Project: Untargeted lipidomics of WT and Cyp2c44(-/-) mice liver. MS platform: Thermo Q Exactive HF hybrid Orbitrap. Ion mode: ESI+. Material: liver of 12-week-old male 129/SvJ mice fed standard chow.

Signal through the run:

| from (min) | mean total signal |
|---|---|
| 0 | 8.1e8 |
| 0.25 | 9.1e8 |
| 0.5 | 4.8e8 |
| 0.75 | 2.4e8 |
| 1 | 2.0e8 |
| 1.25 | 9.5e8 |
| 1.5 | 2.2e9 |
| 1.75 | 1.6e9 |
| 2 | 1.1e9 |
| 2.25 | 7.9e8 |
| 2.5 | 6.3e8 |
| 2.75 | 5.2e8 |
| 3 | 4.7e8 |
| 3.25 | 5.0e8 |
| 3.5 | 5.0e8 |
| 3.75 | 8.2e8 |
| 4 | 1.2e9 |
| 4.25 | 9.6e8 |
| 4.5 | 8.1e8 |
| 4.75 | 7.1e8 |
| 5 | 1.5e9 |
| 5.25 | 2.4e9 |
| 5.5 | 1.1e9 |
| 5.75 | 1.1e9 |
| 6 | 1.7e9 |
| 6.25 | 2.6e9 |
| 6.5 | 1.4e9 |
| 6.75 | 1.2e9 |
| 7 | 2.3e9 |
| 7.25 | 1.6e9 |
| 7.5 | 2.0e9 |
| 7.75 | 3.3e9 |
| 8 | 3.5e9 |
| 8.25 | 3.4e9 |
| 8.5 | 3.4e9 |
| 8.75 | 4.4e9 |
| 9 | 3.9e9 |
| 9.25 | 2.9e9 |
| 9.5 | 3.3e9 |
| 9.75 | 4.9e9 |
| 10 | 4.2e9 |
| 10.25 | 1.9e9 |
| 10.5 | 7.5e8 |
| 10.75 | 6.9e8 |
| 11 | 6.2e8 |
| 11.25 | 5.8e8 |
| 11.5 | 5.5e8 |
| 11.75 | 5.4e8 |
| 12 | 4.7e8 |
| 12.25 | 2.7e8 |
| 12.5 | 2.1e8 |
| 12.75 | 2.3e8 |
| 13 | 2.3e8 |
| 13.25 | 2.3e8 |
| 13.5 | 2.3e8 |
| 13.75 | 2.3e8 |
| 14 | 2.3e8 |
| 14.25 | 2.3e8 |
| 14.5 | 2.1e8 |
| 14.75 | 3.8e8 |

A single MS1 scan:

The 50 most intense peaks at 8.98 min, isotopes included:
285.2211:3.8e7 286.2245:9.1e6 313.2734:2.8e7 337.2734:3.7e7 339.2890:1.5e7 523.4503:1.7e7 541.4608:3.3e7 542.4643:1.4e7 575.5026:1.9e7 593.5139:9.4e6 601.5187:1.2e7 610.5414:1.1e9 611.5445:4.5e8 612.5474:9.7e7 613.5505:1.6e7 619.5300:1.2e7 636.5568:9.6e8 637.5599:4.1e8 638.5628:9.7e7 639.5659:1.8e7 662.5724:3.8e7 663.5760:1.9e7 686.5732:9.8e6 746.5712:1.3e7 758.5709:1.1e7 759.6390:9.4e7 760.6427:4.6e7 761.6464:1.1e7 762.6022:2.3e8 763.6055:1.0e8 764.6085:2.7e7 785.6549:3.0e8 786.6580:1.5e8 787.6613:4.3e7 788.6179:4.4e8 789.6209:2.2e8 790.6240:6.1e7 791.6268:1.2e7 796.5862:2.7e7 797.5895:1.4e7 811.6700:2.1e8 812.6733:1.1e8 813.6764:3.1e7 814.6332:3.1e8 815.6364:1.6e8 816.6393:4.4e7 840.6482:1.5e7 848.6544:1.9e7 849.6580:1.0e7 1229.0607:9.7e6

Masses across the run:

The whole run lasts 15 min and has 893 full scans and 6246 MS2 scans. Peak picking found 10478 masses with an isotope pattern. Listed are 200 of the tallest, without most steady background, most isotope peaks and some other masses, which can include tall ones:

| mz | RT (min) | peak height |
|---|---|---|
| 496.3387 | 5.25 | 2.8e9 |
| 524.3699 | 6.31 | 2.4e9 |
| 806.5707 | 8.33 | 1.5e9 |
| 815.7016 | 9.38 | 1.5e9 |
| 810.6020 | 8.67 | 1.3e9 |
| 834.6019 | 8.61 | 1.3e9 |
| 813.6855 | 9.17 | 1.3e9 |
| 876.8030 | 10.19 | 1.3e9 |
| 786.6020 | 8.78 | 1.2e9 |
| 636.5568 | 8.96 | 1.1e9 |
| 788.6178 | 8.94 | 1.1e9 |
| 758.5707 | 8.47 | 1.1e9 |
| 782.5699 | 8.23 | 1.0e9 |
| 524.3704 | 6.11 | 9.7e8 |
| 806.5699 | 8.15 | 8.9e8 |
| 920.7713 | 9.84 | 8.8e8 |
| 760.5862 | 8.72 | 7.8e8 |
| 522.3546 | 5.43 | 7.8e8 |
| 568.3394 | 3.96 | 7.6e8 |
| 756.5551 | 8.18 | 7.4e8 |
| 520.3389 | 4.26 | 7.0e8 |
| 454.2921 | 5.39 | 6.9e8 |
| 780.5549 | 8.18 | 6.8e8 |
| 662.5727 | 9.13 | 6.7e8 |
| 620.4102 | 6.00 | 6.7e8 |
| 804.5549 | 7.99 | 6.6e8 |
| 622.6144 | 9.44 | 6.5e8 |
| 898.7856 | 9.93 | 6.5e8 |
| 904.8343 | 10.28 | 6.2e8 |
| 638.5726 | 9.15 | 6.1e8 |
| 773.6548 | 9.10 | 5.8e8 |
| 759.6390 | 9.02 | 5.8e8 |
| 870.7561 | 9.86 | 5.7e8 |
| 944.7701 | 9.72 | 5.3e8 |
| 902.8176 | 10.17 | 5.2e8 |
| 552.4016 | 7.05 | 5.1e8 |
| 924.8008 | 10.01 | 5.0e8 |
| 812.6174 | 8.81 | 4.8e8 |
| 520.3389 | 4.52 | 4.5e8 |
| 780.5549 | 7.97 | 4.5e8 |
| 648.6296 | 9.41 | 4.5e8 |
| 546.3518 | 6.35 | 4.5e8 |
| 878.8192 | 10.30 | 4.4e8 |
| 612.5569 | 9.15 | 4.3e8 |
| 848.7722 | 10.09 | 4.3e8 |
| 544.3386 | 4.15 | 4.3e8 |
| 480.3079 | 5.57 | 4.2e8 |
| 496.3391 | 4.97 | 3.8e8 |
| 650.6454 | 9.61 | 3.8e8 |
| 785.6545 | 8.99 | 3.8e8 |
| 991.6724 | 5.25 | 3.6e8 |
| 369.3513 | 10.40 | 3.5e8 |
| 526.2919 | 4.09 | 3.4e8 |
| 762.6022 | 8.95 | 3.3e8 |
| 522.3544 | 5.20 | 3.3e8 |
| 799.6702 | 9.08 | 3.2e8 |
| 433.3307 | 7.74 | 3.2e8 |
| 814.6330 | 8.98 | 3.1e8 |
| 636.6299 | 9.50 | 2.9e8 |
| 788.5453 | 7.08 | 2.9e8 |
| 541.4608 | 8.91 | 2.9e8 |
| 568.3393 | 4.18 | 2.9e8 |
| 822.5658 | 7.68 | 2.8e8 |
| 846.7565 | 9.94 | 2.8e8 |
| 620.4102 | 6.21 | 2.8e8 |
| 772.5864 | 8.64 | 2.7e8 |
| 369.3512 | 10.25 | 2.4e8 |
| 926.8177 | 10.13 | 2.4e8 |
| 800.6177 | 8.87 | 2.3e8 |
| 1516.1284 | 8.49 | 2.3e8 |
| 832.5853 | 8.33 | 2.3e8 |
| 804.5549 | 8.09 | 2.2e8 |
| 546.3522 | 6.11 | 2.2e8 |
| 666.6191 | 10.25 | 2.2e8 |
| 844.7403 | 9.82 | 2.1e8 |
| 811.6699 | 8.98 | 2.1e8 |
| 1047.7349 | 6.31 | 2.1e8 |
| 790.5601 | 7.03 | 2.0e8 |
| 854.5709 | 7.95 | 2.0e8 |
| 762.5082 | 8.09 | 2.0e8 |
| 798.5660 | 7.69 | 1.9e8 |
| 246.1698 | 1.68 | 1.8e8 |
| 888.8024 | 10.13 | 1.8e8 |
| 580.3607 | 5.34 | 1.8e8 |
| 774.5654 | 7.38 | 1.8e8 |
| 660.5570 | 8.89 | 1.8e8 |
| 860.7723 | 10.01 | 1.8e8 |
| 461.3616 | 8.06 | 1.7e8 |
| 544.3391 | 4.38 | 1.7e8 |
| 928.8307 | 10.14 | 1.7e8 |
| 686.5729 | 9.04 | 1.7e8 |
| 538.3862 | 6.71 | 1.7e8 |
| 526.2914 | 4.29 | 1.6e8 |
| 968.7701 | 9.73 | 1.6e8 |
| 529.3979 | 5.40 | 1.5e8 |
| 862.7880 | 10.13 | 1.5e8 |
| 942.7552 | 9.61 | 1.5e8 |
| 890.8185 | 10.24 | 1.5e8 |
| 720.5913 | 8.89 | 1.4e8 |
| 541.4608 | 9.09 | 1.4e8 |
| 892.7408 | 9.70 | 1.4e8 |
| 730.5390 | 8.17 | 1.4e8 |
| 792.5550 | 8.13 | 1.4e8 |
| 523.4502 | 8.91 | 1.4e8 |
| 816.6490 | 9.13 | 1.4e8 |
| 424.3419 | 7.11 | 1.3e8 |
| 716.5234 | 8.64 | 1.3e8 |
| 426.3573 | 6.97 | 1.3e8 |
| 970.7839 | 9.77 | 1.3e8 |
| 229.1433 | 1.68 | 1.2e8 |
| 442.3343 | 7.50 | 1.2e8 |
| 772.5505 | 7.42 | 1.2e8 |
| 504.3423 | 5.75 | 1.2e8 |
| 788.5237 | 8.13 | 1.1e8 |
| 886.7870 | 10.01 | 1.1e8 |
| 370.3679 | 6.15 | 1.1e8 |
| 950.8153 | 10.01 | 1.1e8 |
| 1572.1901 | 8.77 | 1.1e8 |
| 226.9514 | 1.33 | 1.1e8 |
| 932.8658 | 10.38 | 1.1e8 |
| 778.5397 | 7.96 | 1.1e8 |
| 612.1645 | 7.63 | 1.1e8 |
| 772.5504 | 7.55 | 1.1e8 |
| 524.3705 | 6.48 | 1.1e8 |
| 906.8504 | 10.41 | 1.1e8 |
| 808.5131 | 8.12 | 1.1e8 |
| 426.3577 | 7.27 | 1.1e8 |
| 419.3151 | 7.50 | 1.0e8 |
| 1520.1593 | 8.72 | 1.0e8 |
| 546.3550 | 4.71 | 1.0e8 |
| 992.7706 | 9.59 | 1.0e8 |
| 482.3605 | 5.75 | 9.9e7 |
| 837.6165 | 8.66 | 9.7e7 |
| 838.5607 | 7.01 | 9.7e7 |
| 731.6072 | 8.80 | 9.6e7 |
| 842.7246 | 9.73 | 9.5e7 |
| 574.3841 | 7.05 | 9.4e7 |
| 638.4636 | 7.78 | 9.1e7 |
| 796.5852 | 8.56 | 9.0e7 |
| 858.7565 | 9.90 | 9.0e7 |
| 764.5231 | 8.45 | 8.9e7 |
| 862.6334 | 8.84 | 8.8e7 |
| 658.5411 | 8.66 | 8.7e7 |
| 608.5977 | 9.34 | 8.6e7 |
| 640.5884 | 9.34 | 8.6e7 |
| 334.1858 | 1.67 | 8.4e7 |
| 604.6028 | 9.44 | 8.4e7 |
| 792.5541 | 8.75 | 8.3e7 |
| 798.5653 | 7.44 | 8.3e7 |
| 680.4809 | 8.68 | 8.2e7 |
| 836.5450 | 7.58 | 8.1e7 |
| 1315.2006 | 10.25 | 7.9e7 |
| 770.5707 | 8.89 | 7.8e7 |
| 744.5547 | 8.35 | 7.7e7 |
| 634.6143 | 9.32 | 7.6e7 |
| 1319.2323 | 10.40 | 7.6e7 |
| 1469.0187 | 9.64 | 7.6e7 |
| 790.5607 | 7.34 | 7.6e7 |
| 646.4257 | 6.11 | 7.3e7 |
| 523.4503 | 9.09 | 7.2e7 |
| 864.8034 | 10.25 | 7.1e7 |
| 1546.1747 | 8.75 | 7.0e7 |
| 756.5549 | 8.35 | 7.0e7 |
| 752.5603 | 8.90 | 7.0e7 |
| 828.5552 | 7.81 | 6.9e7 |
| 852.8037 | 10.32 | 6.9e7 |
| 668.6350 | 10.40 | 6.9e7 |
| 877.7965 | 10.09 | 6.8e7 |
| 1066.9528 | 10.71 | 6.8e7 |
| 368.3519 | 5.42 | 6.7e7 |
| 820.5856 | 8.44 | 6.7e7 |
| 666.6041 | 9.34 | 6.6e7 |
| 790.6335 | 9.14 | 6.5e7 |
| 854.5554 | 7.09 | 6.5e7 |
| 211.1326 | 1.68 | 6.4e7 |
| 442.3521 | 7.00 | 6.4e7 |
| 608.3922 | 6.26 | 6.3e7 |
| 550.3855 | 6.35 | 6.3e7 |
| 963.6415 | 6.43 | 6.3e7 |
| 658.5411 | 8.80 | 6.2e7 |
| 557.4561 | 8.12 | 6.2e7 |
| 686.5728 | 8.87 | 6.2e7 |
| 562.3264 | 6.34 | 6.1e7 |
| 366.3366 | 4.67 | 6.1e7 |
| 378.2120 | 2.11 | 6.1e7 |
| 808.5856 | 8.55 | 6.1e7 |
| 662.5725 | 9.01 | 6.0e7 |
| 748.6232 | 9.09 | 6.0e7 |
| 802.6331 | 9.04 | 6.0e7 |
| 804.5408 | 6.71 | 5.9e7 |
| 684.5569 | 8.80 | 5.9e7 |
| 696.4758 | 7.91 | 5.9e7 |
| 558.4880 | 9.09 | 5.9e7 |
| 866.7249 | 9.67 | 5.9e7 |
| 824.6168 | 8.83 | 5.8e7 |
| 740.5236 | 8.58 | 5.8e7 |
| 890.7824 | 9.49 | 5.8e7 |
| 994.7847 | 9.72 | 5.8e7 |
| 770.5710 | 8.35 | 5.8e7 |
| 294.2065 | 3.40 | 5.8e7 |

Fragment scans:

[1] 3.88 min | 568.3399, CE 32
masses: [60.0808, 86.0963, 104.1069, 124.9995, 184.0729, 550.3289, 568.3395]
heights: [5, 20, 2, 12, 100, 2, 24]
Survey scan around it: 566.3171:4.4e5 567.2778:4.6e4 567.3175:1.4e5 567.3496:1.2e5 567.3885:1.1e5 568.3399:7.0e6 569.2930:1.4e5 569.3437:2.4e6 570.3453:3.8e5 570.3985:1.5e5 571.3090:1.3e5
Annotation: Level 3: LPC 22:6 | C30H50NO7P | [M+H]+.

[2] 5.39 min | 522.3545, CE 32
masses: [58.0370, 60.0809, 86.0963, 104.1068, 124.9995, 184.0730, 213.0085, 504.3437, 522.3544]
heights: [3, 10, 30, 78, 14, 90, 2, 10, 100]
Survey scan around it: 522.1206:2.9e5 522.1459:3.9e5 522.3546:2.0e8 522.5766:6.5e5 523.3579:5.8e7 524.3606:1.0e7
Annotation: Fragments are those of a lysophosphatidylcholine. Mass fits LPC 18:1, C26H52NO7P, as [M+H]+.

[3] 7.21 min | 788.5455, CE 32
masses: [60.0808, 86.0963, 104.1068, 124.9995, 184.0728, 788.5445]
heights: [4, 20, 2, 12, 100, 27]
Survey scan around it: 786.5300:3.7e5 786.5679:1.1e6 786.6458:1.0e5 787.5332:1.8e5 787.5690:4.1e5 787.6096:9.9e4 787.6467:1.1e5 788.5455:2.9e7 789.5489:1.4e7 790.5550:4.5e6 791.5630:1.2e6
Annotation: Probably PS 36:2, C42H78NO10P, as [M+H]+.

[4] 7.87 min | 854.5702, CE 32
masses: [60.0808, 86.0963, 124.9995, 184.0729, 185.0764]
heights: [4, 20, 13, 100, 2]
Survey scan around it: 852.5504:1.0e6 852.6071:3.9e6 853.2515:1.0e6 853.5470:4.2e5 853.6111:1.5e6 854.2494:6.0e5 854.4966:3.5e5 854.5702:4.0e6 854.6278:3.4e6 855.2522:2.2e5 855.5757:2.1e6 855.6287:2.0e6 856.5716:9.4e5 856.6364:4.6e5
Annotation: Peaks explained: 184.0729 C5H15NO4P+, 124.9995 C2H6O4P+, 86.0963 C5H12N+, 60.0808 C3H10N+. [M+H]+ of PC 42:10, C50H80NO8P.

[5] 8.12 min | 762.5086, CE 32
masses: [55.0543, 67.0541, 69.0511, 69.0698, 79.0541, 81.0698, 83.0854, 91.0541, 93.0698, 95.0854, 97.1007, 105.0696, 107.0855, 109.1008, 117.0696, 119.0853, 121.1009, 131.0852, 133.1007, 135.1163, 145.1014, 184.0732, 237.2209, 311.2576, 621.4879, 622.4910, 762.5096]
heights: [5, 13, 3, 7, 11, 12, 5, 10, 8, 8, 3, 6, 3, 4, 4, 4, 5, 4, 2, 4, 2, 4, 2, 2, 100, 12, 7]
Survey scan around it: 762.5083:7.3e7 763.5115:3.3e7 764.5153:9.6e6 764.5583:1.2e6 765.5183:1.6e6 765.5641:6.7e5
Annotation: Lipid: PE 38:7 (C43H72NO8P, [M+H]+). Sum composition; the individual chains are not resolved.

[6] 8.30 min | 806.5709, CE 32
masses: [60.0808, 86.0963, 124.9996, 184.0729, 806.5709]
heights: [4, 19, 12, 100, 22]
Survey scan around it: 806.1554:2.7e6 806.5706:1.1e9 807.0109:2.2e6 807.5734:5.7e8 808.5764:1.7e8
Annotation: Fragment formulas: 184.0729 C5H15NO4P+, 124.9996 C2H6O4P+, 86.0963 C5H12N+. [M+H]+ of PC 38:6, C46H80NO8P (rule-based lipid annotation).

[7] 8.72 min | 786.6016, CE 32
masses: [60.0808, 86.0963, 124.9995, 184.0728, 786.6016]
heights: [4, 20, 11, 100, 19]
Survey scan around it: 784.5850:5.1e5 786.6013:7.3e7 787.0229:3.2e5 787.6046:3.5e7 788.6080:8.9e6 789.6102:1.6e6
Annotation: Lipid: PC 36:2 (C44H84NO8P, [M+H]+).

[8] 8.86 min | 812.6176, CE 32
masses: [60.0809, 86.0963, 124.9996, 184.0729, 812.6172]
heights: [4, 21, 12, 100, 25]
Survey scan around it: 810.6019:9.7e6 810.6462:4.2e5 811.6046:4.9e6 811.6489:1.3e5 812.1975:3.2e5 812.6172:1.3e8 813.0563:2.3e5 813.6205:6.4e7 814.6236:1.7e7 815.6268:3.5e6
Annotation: Fragments: 184.0729 C5H15NO4P+, 86.0963 C5H12N+. Level 3: PC 38:3 | C46H86NO8P | [M+H]+. Only the total of carbons and double bonds is known.

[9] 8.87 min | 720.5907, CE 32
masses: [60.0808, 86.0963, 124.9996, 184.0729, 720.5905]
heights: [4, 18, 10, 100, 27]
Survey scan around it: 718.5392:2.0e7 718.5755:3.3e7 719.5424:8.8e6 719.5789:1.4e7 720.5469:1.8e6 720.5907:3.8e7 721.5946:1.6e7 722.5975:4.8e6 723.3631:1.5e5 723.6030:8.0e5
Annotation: Level 3: PC O-32:0 | C40H82NO7P | [M+H]+. Only the total of carbons and double bonds is known.

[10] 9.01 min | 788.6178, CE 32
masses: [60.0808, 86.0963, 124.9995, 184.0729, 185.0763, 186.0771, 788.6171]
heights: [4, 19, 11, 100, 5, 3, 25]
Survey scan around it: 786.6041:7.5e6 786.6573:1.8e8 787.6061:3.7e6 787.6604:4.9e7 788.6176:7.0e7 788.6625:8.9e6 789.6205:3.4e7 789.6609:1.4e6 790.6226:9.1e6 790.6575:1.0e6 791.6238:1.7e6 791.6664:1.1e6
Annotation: Fragment formulas: 184.0729 C5H15NO4P+, 86.0963 C5H12N+. [M+H]+ of PC 36:1, C44H86NO8P (rule-based lipid annotation). Only the total of carbons and double bonds is known.

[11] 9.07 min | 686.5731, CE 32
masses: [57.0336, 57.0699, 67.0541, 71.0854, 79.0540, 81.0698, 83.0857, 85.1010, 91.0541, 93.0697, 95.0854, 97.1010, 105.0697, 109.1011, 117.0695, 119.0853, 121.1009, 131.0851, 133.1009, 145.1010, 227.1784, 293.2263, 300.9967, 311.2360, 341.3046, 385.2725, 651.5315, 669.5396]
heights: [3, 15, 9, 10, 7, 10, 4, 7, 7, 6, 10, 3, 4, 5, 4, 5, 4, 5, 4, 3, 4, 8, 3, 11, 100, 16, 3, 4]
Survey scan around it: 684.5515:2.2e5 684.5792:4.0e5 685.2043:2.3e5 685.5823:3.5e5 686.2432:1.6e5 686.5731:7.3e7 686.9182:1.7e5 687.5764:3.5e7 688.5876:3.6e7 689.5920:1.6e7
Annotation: Level 3: DG 18:0_22:6 | C43H72O5 | [M+NH4]+. Double-bond positions are not determined.

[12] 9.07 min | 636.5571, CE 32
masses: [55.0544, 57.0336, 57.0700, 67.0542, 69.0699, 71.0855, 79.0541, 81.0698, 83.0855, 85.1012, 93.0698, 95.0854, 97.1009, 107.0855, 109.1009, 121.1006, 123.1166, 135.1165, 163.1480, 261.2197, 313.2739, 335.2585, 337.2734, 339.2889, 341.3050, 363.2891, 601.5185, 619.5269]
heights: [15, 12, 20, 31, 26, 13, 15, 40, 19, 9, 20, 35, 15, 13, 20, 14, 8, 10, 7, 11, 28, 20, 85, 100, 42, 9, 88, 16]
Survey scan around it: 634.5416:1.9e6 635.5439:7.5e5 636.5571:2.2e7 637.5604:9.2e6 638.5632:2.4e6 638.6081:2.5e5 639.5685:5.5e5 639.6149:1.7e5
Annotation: Fragment formulas: 601.5185 C39H69O4+, 339.2889 C21H39O3+. DG 36:3, C39H70O5, [M+NH4]+; diacylglycerol by its class-specific fragments.

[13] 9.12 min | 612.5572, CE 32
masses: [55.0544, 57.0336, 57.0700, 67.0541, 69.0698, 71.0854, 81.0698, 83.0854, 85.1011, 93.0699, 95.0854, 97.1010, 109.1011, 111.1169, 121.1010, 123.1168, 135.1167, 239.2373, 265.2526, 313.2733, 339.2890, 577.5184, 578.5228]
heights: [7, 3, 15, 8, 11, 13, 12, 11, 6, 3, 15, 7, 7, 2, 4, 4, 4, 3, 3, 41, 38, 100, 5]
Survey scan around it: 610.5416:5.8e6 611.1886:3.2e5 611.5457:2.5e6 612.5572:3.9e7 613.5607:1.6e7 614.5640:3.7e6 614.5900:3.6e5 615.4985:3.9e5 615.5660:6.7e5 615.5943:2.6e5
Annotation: Level 3: DG 16:0_18:1 | C37H70O5 | [M+NH4]+. Chain lengths come from the fragments; sn-positions and double-bond positions are open.

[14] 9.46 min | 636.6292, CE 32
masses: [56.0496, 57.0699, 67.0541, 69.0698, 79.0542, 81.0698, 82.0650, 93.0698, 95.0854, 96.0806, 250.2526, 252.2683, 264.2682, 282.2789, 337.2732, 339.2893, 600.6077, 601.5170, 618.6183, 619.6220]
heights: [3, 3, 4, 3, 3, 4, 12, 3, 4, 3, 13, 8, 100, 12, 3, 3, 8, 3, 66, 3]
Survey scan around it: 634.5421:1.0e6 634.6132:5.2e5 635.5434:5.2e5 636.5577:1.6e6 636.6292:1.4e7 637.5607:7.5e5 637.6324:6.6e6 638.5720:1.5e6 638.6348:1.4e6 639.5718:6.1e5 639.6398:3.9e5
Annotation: ceramide; Cer 18:1;O2/23:0; C41H81NO3; [M+H]+.

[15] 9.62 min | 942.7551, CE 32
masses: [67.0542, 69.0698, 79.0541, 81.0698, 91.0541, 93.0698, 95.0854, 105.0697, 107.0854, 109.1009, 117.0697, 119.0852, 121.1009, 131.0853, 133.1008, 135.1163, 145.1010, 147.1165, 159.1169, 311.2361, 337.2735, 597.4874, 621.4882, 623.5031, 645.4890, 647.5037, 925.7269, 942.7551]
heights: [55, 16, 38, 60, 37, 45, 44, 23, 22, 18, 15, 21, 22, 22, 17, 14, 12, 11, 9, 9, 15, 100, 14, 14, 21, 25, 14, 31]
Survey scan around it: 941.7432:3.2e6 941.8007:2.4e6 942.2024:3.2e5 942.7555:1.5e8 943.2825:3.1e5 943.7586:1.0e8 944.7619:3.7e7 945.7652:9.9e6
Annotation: [M+NH4]+ of TG 58:11, C61H96O6 (rule-based lipid annotation). Only the total of carbons and double bonds is known.

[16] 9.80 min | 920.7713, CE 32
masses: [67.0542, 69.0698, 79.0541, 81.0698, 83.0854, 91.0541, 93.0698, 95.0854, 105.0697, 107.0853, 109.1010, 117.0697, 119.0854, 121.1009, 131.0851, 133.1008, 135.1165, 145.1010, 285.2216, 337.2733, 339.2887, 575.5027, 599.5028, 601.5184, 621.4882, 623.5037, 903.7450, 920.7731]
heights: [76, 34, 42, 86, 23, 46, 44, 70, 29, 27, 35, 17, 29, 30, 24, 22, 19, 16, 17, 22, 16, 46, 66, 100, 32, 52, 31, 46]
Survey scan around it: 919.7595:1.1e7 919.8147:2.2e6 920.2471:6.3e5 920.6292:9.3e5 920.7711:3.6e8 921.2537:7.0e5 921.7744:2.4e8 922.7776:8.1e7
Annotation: Fragment formulas: 623.5037 C41H67O4+, 601.5184 C39H69O4+, 599.5028 C39H67O4+, 95.0854 C7H11+, 81.0698 C6H9+, 67.0542 C5H7+. Level 3: TG 56:8 | C59H98O6 | [M+NH4]+.

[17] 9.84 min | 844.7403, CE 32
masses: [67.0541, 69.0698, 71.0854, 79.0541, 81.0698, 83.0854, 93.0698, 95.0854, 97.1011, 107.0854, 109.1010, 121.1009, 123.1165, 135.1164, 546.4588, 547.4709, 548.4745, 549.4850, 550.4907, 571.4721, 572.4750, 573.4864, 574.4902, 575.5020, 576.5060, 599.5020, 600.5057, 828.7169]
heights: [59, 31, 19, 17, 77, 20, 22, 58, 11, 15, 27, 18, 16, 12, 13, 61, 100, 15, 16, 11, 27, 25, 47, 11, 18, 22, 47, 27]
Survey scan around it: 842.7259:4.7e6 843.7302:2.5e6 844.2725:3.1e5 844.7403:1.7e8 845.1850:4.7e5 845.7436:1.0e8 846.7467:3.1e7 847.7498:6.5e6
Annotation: Fragments: 547.4709 C35H63O4+, 95.0854 C7H11+, 81.0698 C6H9+, 67.0541 C5H7+. Level 3: TG 50:4 | C53H94O6 | [M+NH4]+.

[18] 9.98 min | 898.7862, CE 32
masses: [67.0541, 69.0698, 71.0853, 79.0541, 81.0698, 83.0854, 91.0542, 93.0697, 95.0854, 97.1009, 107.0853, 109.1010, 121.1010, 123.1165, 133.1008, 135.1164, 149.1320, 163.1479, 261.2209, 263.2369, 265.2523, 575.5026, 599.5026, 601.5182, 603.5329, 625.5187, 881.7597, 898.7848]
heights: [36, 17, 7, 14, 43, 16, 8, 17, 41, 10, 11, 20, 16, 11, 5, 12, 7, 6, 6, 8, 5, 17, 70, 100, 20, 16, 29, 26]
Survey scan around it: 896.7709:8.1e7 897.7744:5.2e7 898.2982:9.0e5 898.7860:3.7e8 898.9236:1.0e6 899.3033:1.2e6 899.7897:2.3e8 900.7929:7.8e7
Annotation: Lipid: TG 54:5 (C57H100O6, [M+NH4]+). Only the total of carbons and double bonds is known.

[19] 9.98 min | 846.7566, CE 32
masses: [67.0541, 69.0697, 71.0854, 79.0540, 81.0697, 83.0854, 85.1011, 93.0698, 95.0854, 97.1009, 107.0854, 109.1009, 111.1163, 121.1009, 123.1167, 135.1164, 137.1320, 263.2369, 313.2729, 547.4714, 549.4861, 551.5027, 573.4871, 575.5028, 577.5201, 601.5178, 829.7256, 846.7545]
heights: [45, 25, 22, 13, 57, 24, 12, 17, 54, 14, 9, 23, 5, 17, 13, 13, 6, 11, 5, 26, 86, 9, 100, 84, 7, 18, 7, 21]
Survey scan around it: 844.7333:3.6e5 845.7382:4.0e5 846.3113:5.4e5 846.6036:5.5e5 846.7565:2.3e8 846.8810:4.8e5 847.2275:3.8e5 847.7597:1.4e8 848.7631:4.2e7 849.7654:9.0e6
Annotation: Assigned product ions: 575.5028 C37H67O4+, 573.4871 C37H65O4+, 549.4861 C35H65O4+, 95.0854 C7H11+, 81.0697 C6H9+, 67.0541 C5H7+. Lipid: TG 50:3 (C53H96O6, [M+NH4]+). Only the total of carbons and double bonds is known.

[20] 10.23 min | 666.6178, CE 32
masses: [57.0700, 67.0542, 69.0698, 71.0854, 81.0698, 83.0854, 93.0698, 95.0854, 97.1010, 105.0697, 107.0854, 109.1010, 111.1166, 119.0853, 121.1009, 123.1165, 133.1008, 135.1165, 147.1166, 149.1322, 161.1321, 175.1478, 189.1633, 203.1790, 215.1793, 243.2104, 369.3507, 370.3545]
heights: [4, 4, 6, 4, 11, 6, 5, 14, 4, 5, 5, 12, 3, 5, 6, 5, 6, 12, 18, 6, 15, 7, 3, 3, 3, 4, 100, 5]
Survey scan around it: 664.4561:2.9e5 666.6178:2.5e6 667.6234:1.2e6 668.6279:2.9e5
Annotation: [M+NH4]+ of CE 18:2, C45H76O2 (rule-based lipid annotation).

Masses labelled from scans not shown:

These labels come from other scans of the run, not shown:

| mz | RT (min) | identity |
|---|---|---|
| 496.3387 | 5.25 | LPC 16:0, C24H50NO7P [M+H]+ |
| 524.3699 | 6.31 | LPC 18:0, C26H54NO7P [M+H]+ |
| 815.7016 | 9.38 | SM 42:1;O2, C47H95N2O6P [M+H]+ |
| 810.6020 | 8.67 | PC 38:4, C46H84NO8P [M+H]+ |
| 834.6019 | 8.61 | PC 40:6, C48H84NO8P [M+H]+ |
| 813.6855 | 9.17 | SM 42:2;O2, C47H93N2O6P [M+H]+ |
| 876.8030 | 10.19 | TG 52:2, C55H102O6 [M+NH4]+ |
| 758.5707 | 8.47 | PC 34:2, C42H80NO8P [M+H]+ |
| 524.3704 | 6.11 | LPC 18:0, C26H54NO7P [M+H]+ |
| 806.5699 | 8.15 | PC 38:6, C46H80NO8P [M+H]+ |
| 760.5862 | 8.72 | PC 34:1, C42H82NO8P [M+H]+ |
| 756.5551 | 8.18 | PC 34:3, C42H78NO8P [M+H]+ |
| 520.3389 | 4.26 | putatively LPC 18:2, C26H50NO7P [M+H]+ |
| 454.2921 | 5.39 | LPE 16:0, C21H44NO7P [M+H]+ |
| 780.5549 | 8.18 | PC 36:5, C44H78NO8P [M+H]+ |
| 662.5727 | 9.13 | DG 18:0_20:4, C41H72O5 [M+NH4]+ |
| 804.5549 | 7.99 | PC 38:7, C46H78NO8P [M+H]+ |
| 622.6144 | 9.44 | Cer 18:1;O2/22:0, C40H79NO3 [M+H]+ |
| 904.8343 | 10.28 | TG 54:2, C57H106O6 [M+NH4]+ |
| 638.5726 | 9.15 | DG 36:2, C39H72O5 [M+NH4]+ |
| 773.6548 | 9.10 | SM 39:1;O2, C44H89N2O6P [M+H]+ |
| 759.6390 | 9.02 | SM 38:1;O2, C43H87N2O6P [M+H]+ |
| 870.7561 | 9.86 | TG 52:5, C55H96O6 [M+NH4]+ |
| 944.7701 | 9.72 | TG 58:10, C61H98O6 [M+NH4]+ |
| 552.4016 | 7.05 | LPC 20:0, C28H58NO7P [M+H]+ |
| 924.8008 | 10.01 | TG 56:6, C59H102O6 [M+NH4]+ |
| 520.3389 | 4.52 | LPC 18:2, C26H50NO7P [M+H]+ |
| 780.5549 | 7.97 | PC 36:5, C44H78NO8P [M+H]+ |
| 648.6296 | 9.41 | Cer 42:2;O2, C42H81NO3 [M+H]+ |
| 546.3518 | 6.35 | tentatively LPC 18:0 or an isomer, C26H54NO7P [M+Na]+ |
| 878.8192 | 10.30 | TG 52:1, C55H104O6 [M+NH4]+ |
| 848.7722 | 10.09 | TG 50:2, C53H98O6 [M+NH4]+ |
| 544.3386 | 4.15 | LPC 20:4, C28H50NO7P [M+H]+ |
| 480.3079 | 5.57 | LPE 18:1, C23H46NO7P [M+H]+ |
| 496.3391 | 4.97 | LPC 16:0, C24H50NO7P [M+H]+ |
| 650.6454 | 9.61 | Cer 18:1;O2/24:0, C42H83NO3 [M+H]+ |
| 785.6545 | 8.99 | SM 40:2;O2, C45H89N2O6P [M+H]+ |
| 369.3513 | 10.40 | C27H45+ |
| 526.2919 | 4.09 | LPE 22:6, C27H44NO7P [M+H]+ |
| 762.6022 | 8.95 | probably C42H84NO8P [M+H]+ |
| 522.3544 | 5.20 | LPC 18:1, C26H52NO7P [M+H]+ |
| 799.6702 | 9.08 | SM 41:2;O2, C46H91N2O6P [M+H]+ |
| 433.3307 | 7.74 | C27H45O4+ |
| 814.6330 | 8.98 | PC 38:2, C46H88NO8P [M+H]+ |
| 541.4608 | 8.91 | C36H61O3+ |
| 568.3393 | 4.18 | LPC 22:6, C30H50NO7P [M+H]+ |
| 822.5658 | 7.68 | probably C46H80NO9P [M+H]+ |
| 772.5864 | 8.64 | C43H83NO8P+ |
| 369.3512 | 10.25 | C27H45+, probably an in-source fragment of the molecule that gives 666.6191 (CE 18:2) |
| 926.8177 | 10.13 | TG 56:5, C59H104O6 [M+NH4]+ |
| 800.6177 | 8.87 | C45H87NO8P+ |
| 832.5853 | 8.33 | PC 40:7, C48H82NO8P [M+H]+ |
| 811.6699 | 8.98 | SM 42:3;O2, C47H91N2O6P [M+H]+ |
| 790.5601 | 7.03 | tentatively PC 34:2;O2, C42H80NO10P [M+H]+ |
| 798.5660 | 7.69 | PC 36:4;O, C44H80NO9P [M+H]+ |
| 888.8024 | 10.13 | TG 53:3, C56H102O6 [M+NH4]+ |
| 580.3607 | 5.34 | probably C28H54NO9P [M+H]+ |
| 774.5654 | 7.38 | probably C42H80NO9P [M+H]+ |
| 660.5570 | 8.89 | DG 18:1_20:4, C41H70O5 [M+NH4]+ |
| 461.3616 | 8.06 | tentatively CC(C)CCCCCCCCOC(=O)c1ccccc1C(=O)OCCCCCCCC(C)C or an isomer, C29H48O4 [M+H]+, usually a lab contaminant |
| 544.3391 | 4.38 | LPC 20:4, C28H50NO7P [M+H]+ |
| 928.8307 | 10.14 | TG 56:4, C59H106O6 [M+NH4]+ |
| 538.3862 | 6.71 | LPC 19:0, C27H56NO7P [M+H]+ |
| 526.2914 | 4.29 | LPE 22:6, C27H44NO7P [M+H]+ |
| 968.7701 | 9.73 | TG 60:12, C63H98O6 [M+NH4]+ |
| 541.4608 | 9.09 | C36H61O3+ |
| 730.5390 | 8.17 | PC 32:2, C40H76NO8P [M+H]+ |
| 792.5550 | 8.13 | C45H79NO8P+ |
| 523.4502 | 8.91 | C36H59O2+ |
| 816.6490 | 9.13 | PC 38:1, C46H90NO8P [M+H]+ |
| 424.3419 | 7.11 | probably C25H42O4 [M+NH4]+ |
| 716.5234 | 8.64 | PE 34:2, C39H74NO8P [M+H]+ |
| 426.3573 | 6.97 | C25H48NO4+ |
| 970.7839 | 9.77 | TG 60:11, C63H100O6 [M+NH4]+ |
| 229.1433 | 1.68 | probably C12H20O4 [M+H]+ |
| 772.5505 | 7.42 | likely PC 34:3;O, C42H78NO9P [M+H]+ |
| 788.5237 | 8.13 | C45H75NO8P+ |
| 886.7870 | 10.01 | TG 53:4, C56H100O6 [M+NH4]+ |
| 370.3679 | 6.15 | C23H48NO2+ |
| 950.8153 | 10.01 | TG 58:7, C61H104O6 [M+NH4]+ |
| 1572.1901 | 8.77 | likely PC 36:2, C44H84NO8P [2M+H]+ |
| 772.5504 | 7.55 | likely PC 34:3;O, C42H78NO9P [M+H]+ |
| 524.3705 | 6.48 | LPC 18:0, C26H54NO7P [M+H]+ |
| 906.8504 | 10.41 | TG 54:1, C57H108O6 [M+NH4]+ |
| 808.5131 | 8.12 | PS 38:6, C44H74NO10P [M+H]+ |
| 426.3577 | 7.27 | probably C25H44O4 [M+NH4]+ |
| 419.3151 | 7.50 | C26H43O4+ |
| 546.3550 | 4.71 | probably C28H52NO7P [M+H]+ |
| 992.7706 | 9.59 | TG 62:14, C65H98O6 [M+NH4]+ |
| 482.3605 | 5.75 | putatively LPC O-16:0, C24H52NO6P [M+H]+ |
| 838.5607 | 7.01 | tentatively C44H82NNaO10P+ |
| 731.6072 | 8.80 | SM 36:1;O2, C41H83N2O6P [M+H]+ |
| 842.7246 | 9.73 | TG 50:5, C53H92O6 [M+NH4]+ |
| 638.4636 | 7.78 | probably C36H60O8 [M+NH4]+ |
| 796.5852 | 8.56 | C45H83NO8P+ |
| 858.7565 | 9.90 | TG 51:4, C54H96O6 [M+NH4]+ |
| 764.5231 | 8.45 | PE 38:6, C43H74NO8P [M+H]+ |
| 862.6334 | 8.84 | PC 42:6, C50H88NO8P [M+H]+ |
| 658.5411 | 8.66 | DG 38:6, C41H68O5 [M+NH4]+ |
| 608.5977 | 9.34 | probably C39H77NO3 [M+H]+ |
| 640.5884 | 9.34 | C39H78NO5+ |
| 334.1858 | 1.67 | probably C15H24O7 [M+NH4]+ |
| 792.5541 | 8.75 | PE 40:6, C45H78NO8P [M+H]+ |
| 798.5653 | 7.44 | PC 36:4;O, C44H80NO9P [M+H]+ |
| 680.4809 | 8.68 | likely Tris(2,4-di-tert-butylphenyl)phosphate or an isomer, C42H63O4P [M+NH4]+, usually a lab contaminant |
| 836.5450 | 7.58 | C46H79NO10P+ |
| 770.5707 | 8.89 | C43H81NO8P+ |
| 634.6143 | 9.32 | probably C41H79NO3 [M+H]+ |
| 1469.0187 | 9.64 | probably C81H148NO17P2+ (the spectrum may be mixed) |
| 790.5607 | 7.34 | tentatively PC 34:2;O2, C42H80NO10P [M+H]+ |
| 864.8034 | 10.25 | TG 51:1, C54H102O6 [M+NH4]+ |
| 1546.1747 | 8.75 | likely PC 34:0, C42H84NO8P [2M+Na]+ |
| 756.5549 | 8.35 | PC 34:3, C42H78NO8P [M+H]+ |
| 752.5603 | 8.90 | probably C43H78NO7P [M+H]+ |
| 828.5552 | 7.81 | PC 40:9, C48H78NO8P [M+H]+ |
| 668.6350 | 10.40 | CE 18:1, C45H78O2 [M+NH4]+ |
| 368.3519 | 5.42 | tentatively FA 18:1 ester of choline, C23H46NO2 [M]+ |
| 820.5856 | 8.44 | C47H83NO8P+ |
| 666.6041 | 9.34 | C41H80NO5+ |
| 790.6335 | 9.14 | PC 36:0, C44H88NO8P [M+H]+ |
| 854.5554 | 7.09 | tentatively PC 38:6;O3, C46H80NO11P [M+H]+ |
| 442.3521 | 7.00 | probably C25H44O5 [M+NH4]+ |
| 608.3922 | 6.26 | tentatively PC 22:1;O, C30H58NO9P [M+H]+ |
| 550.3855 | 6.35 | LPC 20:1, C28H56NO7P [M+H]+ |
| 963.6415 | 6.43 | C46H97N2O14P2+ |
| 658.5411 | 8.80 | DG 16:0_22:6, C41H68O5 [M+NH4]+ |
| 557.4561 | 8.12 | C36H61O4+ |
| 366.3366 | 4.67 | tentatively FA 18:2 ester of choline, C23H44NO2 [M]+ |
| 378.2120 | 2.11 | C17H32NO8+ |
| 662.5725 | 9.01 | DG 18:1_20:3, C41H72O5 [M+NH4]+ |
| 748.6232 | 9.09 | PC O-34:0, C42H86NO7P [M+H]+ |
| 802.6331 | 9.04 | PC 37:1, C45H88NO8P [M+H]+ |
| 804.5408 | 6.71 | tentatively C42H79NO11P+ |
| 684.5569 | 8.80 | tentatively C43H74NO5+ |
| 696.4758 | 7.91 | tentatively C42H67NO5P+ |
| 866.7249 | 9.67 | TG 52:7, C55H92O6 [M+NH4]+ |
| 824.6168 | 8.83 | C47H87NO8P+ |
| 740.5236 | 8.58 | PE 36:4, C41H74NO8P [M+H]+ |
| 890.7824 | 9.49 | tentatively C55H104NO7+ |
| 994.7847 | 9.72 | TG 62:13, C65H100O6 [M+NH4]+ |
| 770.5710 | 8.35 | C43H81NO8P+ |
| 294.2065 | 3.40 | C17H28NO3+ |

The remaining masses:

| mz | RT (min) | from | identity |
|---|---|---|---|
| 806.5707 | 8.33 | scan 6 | PC 38:6, C46H80NO8P [M+H]+ |
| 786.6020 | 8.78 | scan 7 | PC 36:2, C44H84NO8P [M+H]+ |
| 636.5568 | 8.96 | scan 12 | DG 36:3, C39H70O5 [M+NH4]+ |
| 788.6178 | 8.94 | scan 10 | PC 36:1, C44H86NO8P [M+H]+ |
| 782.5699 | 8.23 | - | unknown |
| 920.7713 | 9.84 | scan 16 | TG 56:8, C59H98O6 [M+NH4]+ |
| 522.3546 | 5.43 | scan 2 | LPC 18:1, C26H52NO7P [M+H]+ |
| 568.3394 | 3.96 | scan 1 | LPC 22:6, C30H50NO7P [M+H]+ |
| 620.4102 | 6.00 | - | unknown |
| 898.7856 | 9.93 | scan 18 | TG 54:5, C57H100O6 [M+NH4]+ |
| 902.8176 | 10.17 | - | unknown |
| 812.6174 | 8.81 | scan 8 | PC 38:3, C46H86NO8P [M+H]+ |
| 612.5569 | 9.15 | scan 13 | DG 16:0_18:1, C37H70O5 [M+NH4]+ |
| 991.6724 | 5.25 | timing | probably [2M+H]+ of the molecule that gives 496.3387 (LPC 16:0) |
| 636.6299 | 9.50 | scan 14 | Cer 18:1;O2/23:0, C41H81NO3 [M+H]+ |
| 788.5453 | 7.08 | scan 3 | likely PS 36:2, C42H78NO10P [M+H]+ |
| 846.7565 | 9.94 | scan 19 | TG 50:3, C53H96O6 [M+NH4]+ |
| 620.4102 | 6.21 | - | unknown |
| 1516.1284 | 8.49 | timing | probably [2M+H]+ of the molecule that gives 758.5707 (PC 34:2) |
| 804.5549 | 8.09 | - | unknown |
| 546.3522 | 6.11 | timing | probably [M+Na]+ of the molecule that gives 524.3704 (LPC 18:0) |
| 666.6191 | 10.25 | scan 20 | CE 18:2, C45H76O2 [M+NH4]+ |
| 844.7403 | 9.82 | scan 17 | TG 50:4, C53H94O6 [M+NH4]+ |
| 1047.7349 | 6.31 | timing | probably [2M+H]+ of the molecule that gives 524.3699 (LPC 18:0) |
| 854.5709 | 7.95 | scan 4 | PC 42:10, C50H80NO8P [M+H]+ |
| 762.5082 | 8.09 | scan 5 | PE 38:7, C43H72NO8P [M+H]+ |
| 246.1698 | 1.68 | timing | probably [M+NH4]+ of the molecule that gives 229.1433 (C12H20O4) |
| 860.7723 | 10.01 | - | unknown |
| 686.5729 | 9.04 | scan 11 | DG 18:0_22:6, C43H72O5 [M+NH4]+ |
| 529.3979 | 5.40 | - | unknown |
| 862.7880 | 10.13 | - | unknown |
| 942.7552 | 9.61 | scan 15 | TG 58:11, C61H96O6 [M+NH4]+ |
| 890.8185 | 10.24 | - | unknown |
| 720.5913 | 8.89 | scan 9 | PC O-32:0, C40H82NO7P [M+H]+ |
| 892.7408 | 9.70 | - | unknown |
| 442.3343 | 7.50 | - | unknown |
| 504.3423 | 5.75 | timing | probably [M+Na]+ of the molecule that gives 482.3605 (putatively LPC O-16:0) |
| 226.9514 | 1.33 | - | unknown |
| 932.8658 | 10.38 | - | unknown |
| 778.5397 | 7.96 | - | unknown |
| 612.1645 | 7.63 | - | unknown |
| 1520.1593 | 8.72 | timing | probably [2M+H]+ of the molecule that gives 760.5862 (PC 34:1) |
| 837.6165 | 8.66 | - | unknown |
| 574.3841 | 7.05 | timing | probably [M+Na]+ of the molecule that gives 552.4016 (LPC 20:0) |
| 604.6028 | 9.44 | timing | probably [M+H-H2O]+ of the molecule that gives 622.6144 (Cer 18:1;O2/22:0) |
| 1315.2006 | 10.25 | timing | probably [2M+NH4]+ of the molecule that gives 666.6191 (CE 18:2) |
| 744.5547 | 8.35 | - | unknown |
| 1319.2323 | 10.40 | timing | probably [2M+NH4]+ of the molecule that gives 668.6350 (CE 18:1) |
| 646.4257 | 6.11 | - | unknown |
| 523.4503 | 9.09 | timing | probably [M+H-H2O]+ of the molecule that gives 541.4608 (C36H60O3) |
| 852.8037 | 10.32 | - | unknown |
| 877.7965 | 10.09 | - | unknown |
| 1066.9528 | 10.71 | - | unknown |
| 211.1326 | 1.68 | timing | probably [M+H-H2O]+ of the molecule that gives 229.1433 (C12H20O4) |
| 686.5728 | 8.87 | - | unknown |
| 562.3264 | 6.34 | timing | probably [M+K]+ of the molecule that gives 546.3518 (tentatively LPC 18:0 or an isomer) |
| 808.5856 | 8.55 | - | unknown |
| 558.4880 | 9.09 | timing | probably [M+NH4]+ of the molecule that gives 541.4608 (C36H60O3) |

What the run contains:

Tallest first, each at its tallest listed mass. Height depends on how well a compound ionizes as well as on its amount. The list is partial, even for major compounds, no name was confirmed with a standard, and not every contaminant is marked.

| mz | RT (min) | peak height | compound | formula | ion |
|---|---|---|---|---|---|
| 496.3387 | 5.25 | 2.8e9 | LPC 16:0 | C24H50NO7P | [M+H]+ |
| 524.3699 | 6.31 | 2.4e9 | LPC 18:0 | C26H54NO7P | [M+H]+ |
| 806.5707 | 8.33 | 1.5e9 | PC 38:6 | C46H80NO8P | [M+H]+ |
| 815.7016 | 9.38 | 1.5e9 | SM 42:1;O2 | C47H95N2O6P | [M+H]+ |
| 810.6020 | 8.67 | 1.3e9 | PC 38:4 | C46H84NO8P | [M+H]+ |
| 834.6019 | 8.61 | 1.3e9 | PC 40:6 | C48H84NO8P | [M+H]+ |
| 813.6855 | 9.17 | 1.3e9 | SM 42:2;O2 | C47H93N2O6P | [M+H]+ |
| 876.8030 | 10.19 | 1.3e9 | TG 52:2 | C55H102O6 | [M+NH4]+ |
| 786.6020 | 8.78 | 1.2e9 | PC 36:2 | C44H84NO8P | [M+H]+ |
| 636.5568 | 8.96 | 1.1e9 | DG 36:3 | C39H70O5 | [M+NH4]+ |
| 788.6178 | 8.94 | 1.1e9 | PC 36:1 | C44H86NO8P | [M+H]+ |
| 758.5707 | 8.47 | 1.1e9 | PC 34:2 | C42H80NO8P | [M+H]+ |
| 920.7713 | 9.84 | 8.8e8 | TG 56:8 | C59H98O6 | [M+NH4]+ |
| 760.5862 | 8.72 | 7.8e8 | PC 34:1 | C42H82NO8P | [M+H]+ |
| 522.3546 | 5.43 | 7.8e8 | LPC 18:1 | C26H52NO7P | [M+H]+ |
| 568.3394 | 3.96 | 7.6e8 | LPC 22:6 | C30H50NO7P | [M+H]+ |
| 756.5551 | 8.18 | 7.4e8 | PC 34:3 | C42H78NO8P | [M+H]+ |
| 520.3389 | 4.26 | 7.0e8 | putatively LPC 18:2 | C26H50NO7P | [M+H]+ |
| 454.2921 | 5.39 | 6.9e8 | LPE 16:0 | C21H44NO7P | [M+H]+ |
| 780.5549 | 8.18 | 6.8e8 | PC 36:5 | C44H78NO8P | [M+H]+ |
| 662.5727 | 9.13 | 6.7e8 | DG 18:0_20:4 | C41H72O5 | [M+NH4]+ |
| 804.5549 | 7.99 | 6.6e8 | PC 38:7 | C46H78NO8P | [M+H]+ |
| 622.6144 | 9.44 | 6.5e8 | Cer 18:1;O2/22:0 | C40H79NO3 | [M+H]+ |
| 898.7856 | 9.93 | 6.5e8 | TG 54:5 | C57H100O6 | [M+NH4]+ |
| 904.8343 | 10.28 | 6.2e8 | TG 54:2 | C57H106O6 | [M+NH4]+ |
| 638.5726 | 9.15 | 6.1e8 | DG 36:2 | C39H72O5 | [M+NH4]+ |
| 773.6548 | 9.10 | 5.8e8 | SM 39:1;O2 | C44H89N2O6P | [M+H]+ |
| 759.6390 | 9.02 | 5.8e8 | SM 38:1;O2 | C43H87N2O6P | [M+H]+ |
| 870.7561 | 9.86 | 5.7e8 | TG 52:5 | C55H96O6 | [M+NH4]+ |
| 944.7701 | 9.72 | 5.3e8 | TG 58:10 | C61H98O6 | [M+NH4]+ |
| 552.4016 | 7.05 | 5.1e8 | LPC 20:0 | C28H58NO7P | [M+H]+ |
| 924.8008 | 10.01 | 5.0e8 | TG 56:6 | C59H102O6 | [M+NH4]+ |
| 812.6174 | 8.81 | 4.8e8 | PC 38:3 | C46H86NO8P | [M+H]+ |
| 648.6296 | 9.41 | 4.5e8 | Cer 42:2;O2 | C42H81NO3 | [M+H]+ |
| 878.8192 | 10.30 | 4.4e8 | TG 52:1 | C55H104O6 | [M+NH4]+ |
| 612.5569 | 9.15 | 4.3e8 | DG 16:0_18:1 | C37H70O5 | [M+NH4]+ |
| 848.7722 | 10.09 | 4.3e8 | TG 50:2 | C53H98O6 | [M+NH4]+ |
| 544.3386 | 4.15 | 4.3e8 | LPC 20:4 | C28H50NO7P | [M+H]+ |
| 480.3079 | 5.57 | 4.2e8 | LPE 18:1 | C23H46NO7P | [M+H]+ |
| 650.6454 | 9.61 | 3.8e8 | Cer 18:1;O2/24:0 | C42H83NO3 | [M+H]+ |
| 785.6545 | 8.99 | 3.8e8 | SM 40:2;O2 | C45H89N2O6P | [M+H]+ |
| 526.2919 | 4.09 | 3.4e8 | LPE 22:6 | C27H44NO7P | [M+H]+ |
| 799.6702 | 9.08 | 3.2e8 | SM 41:2;O2 | C46H91N2O6P | [M+H]+ |
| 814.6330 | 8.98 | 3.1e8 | PC 38:2 | C46H88NO8P | [M+H]+ |
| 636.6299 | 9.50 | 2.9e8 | Cer 18:1;O2/23:0 | C41H81NO3 | [M+H]+ |
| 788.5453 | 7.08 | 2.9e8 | likely PS 36:2 | C42H78NO10P | [M+H]+ |
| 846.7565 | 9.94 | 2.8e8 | TG 50:3 | C53H96O6 | [M+NH4]+ |
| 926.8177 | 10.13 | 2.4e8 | TG 56:5 | C59H104O6 | [M+NH4]+ |
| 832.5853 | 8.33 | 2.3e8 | PC 40:7 | C48H82NO8P | [M+H]+ |
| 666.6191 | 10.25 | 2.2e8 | CE 18:2 | C45H76O2 | [M+NH4]+ |
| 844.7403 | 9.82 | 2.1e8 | TG 50:4 | C53H94O6 | [M+NH4]+ |
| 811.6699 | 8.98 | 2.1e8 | SM 42:3;O2 | C47H91N2O6P | [M+H]+ |
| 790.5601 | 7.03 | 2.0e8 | tentatively PC 34:2;O2 | C42H80NO10P | [M+H]+ |
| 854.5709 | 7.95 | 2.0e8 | PC 42:10 | C50H80NO8P | [M+H]+ |
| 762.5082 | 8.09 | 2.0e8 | PE 38:7 | C43H72NO8P | [M+H]+ |
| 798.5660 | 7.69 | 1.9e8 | PC 36:4;O | C44H80NO9P | [M+H]+ |
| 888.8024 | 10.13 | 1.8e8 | TG 53:3 | C56H102O6 | [M+NH4]+ |
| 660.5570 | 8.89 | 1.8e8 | DG 18:1_20:4 | C41H70O5 | [M+NH4]+ |
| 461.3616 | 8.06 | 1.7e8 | tentatively CC(C)CCCCCCCCOC(=O)c1ccccc1C(=O)OCCCCCCCC(C)C or an isomer, usually a lab contaminant | C29H48O4 | [M+H]+ |
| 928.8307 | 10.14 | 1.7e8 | TG 56:4 | C59H106O6 | [M+NH4]+ |
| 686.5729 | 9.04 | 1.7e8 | DG 18:0_22:6 | C43H72O5 | [M+NH4]+ |
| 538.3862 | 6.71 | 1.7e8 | LPC 19:0 | C27H56NO7P | [M+H]+ |
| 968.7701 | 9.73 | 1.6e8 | TG 60:12 | C63H98O6 | [M+NH4]+ |
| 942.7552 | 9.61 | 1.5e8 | TG 58:11 | C61H96O6 | [M+NH4]+ |
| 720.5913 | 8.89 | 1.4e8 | PC O-32:0 | C40H82NO7P | [M+H]+ |
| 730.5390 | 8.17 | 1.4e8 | PC 32:2 | C40H76NO8P | [M+H]+ |
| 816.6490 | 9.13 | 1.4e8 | PC 38:1 | C46H90NO8P | [M+H]+ |
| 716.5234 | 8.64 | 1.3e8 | PE 34:2 | C39H74NO8P | [M+H]+ |
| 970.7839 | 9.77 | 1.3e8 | TG 60:11 | C63H100O6 | [M+NH4]+ |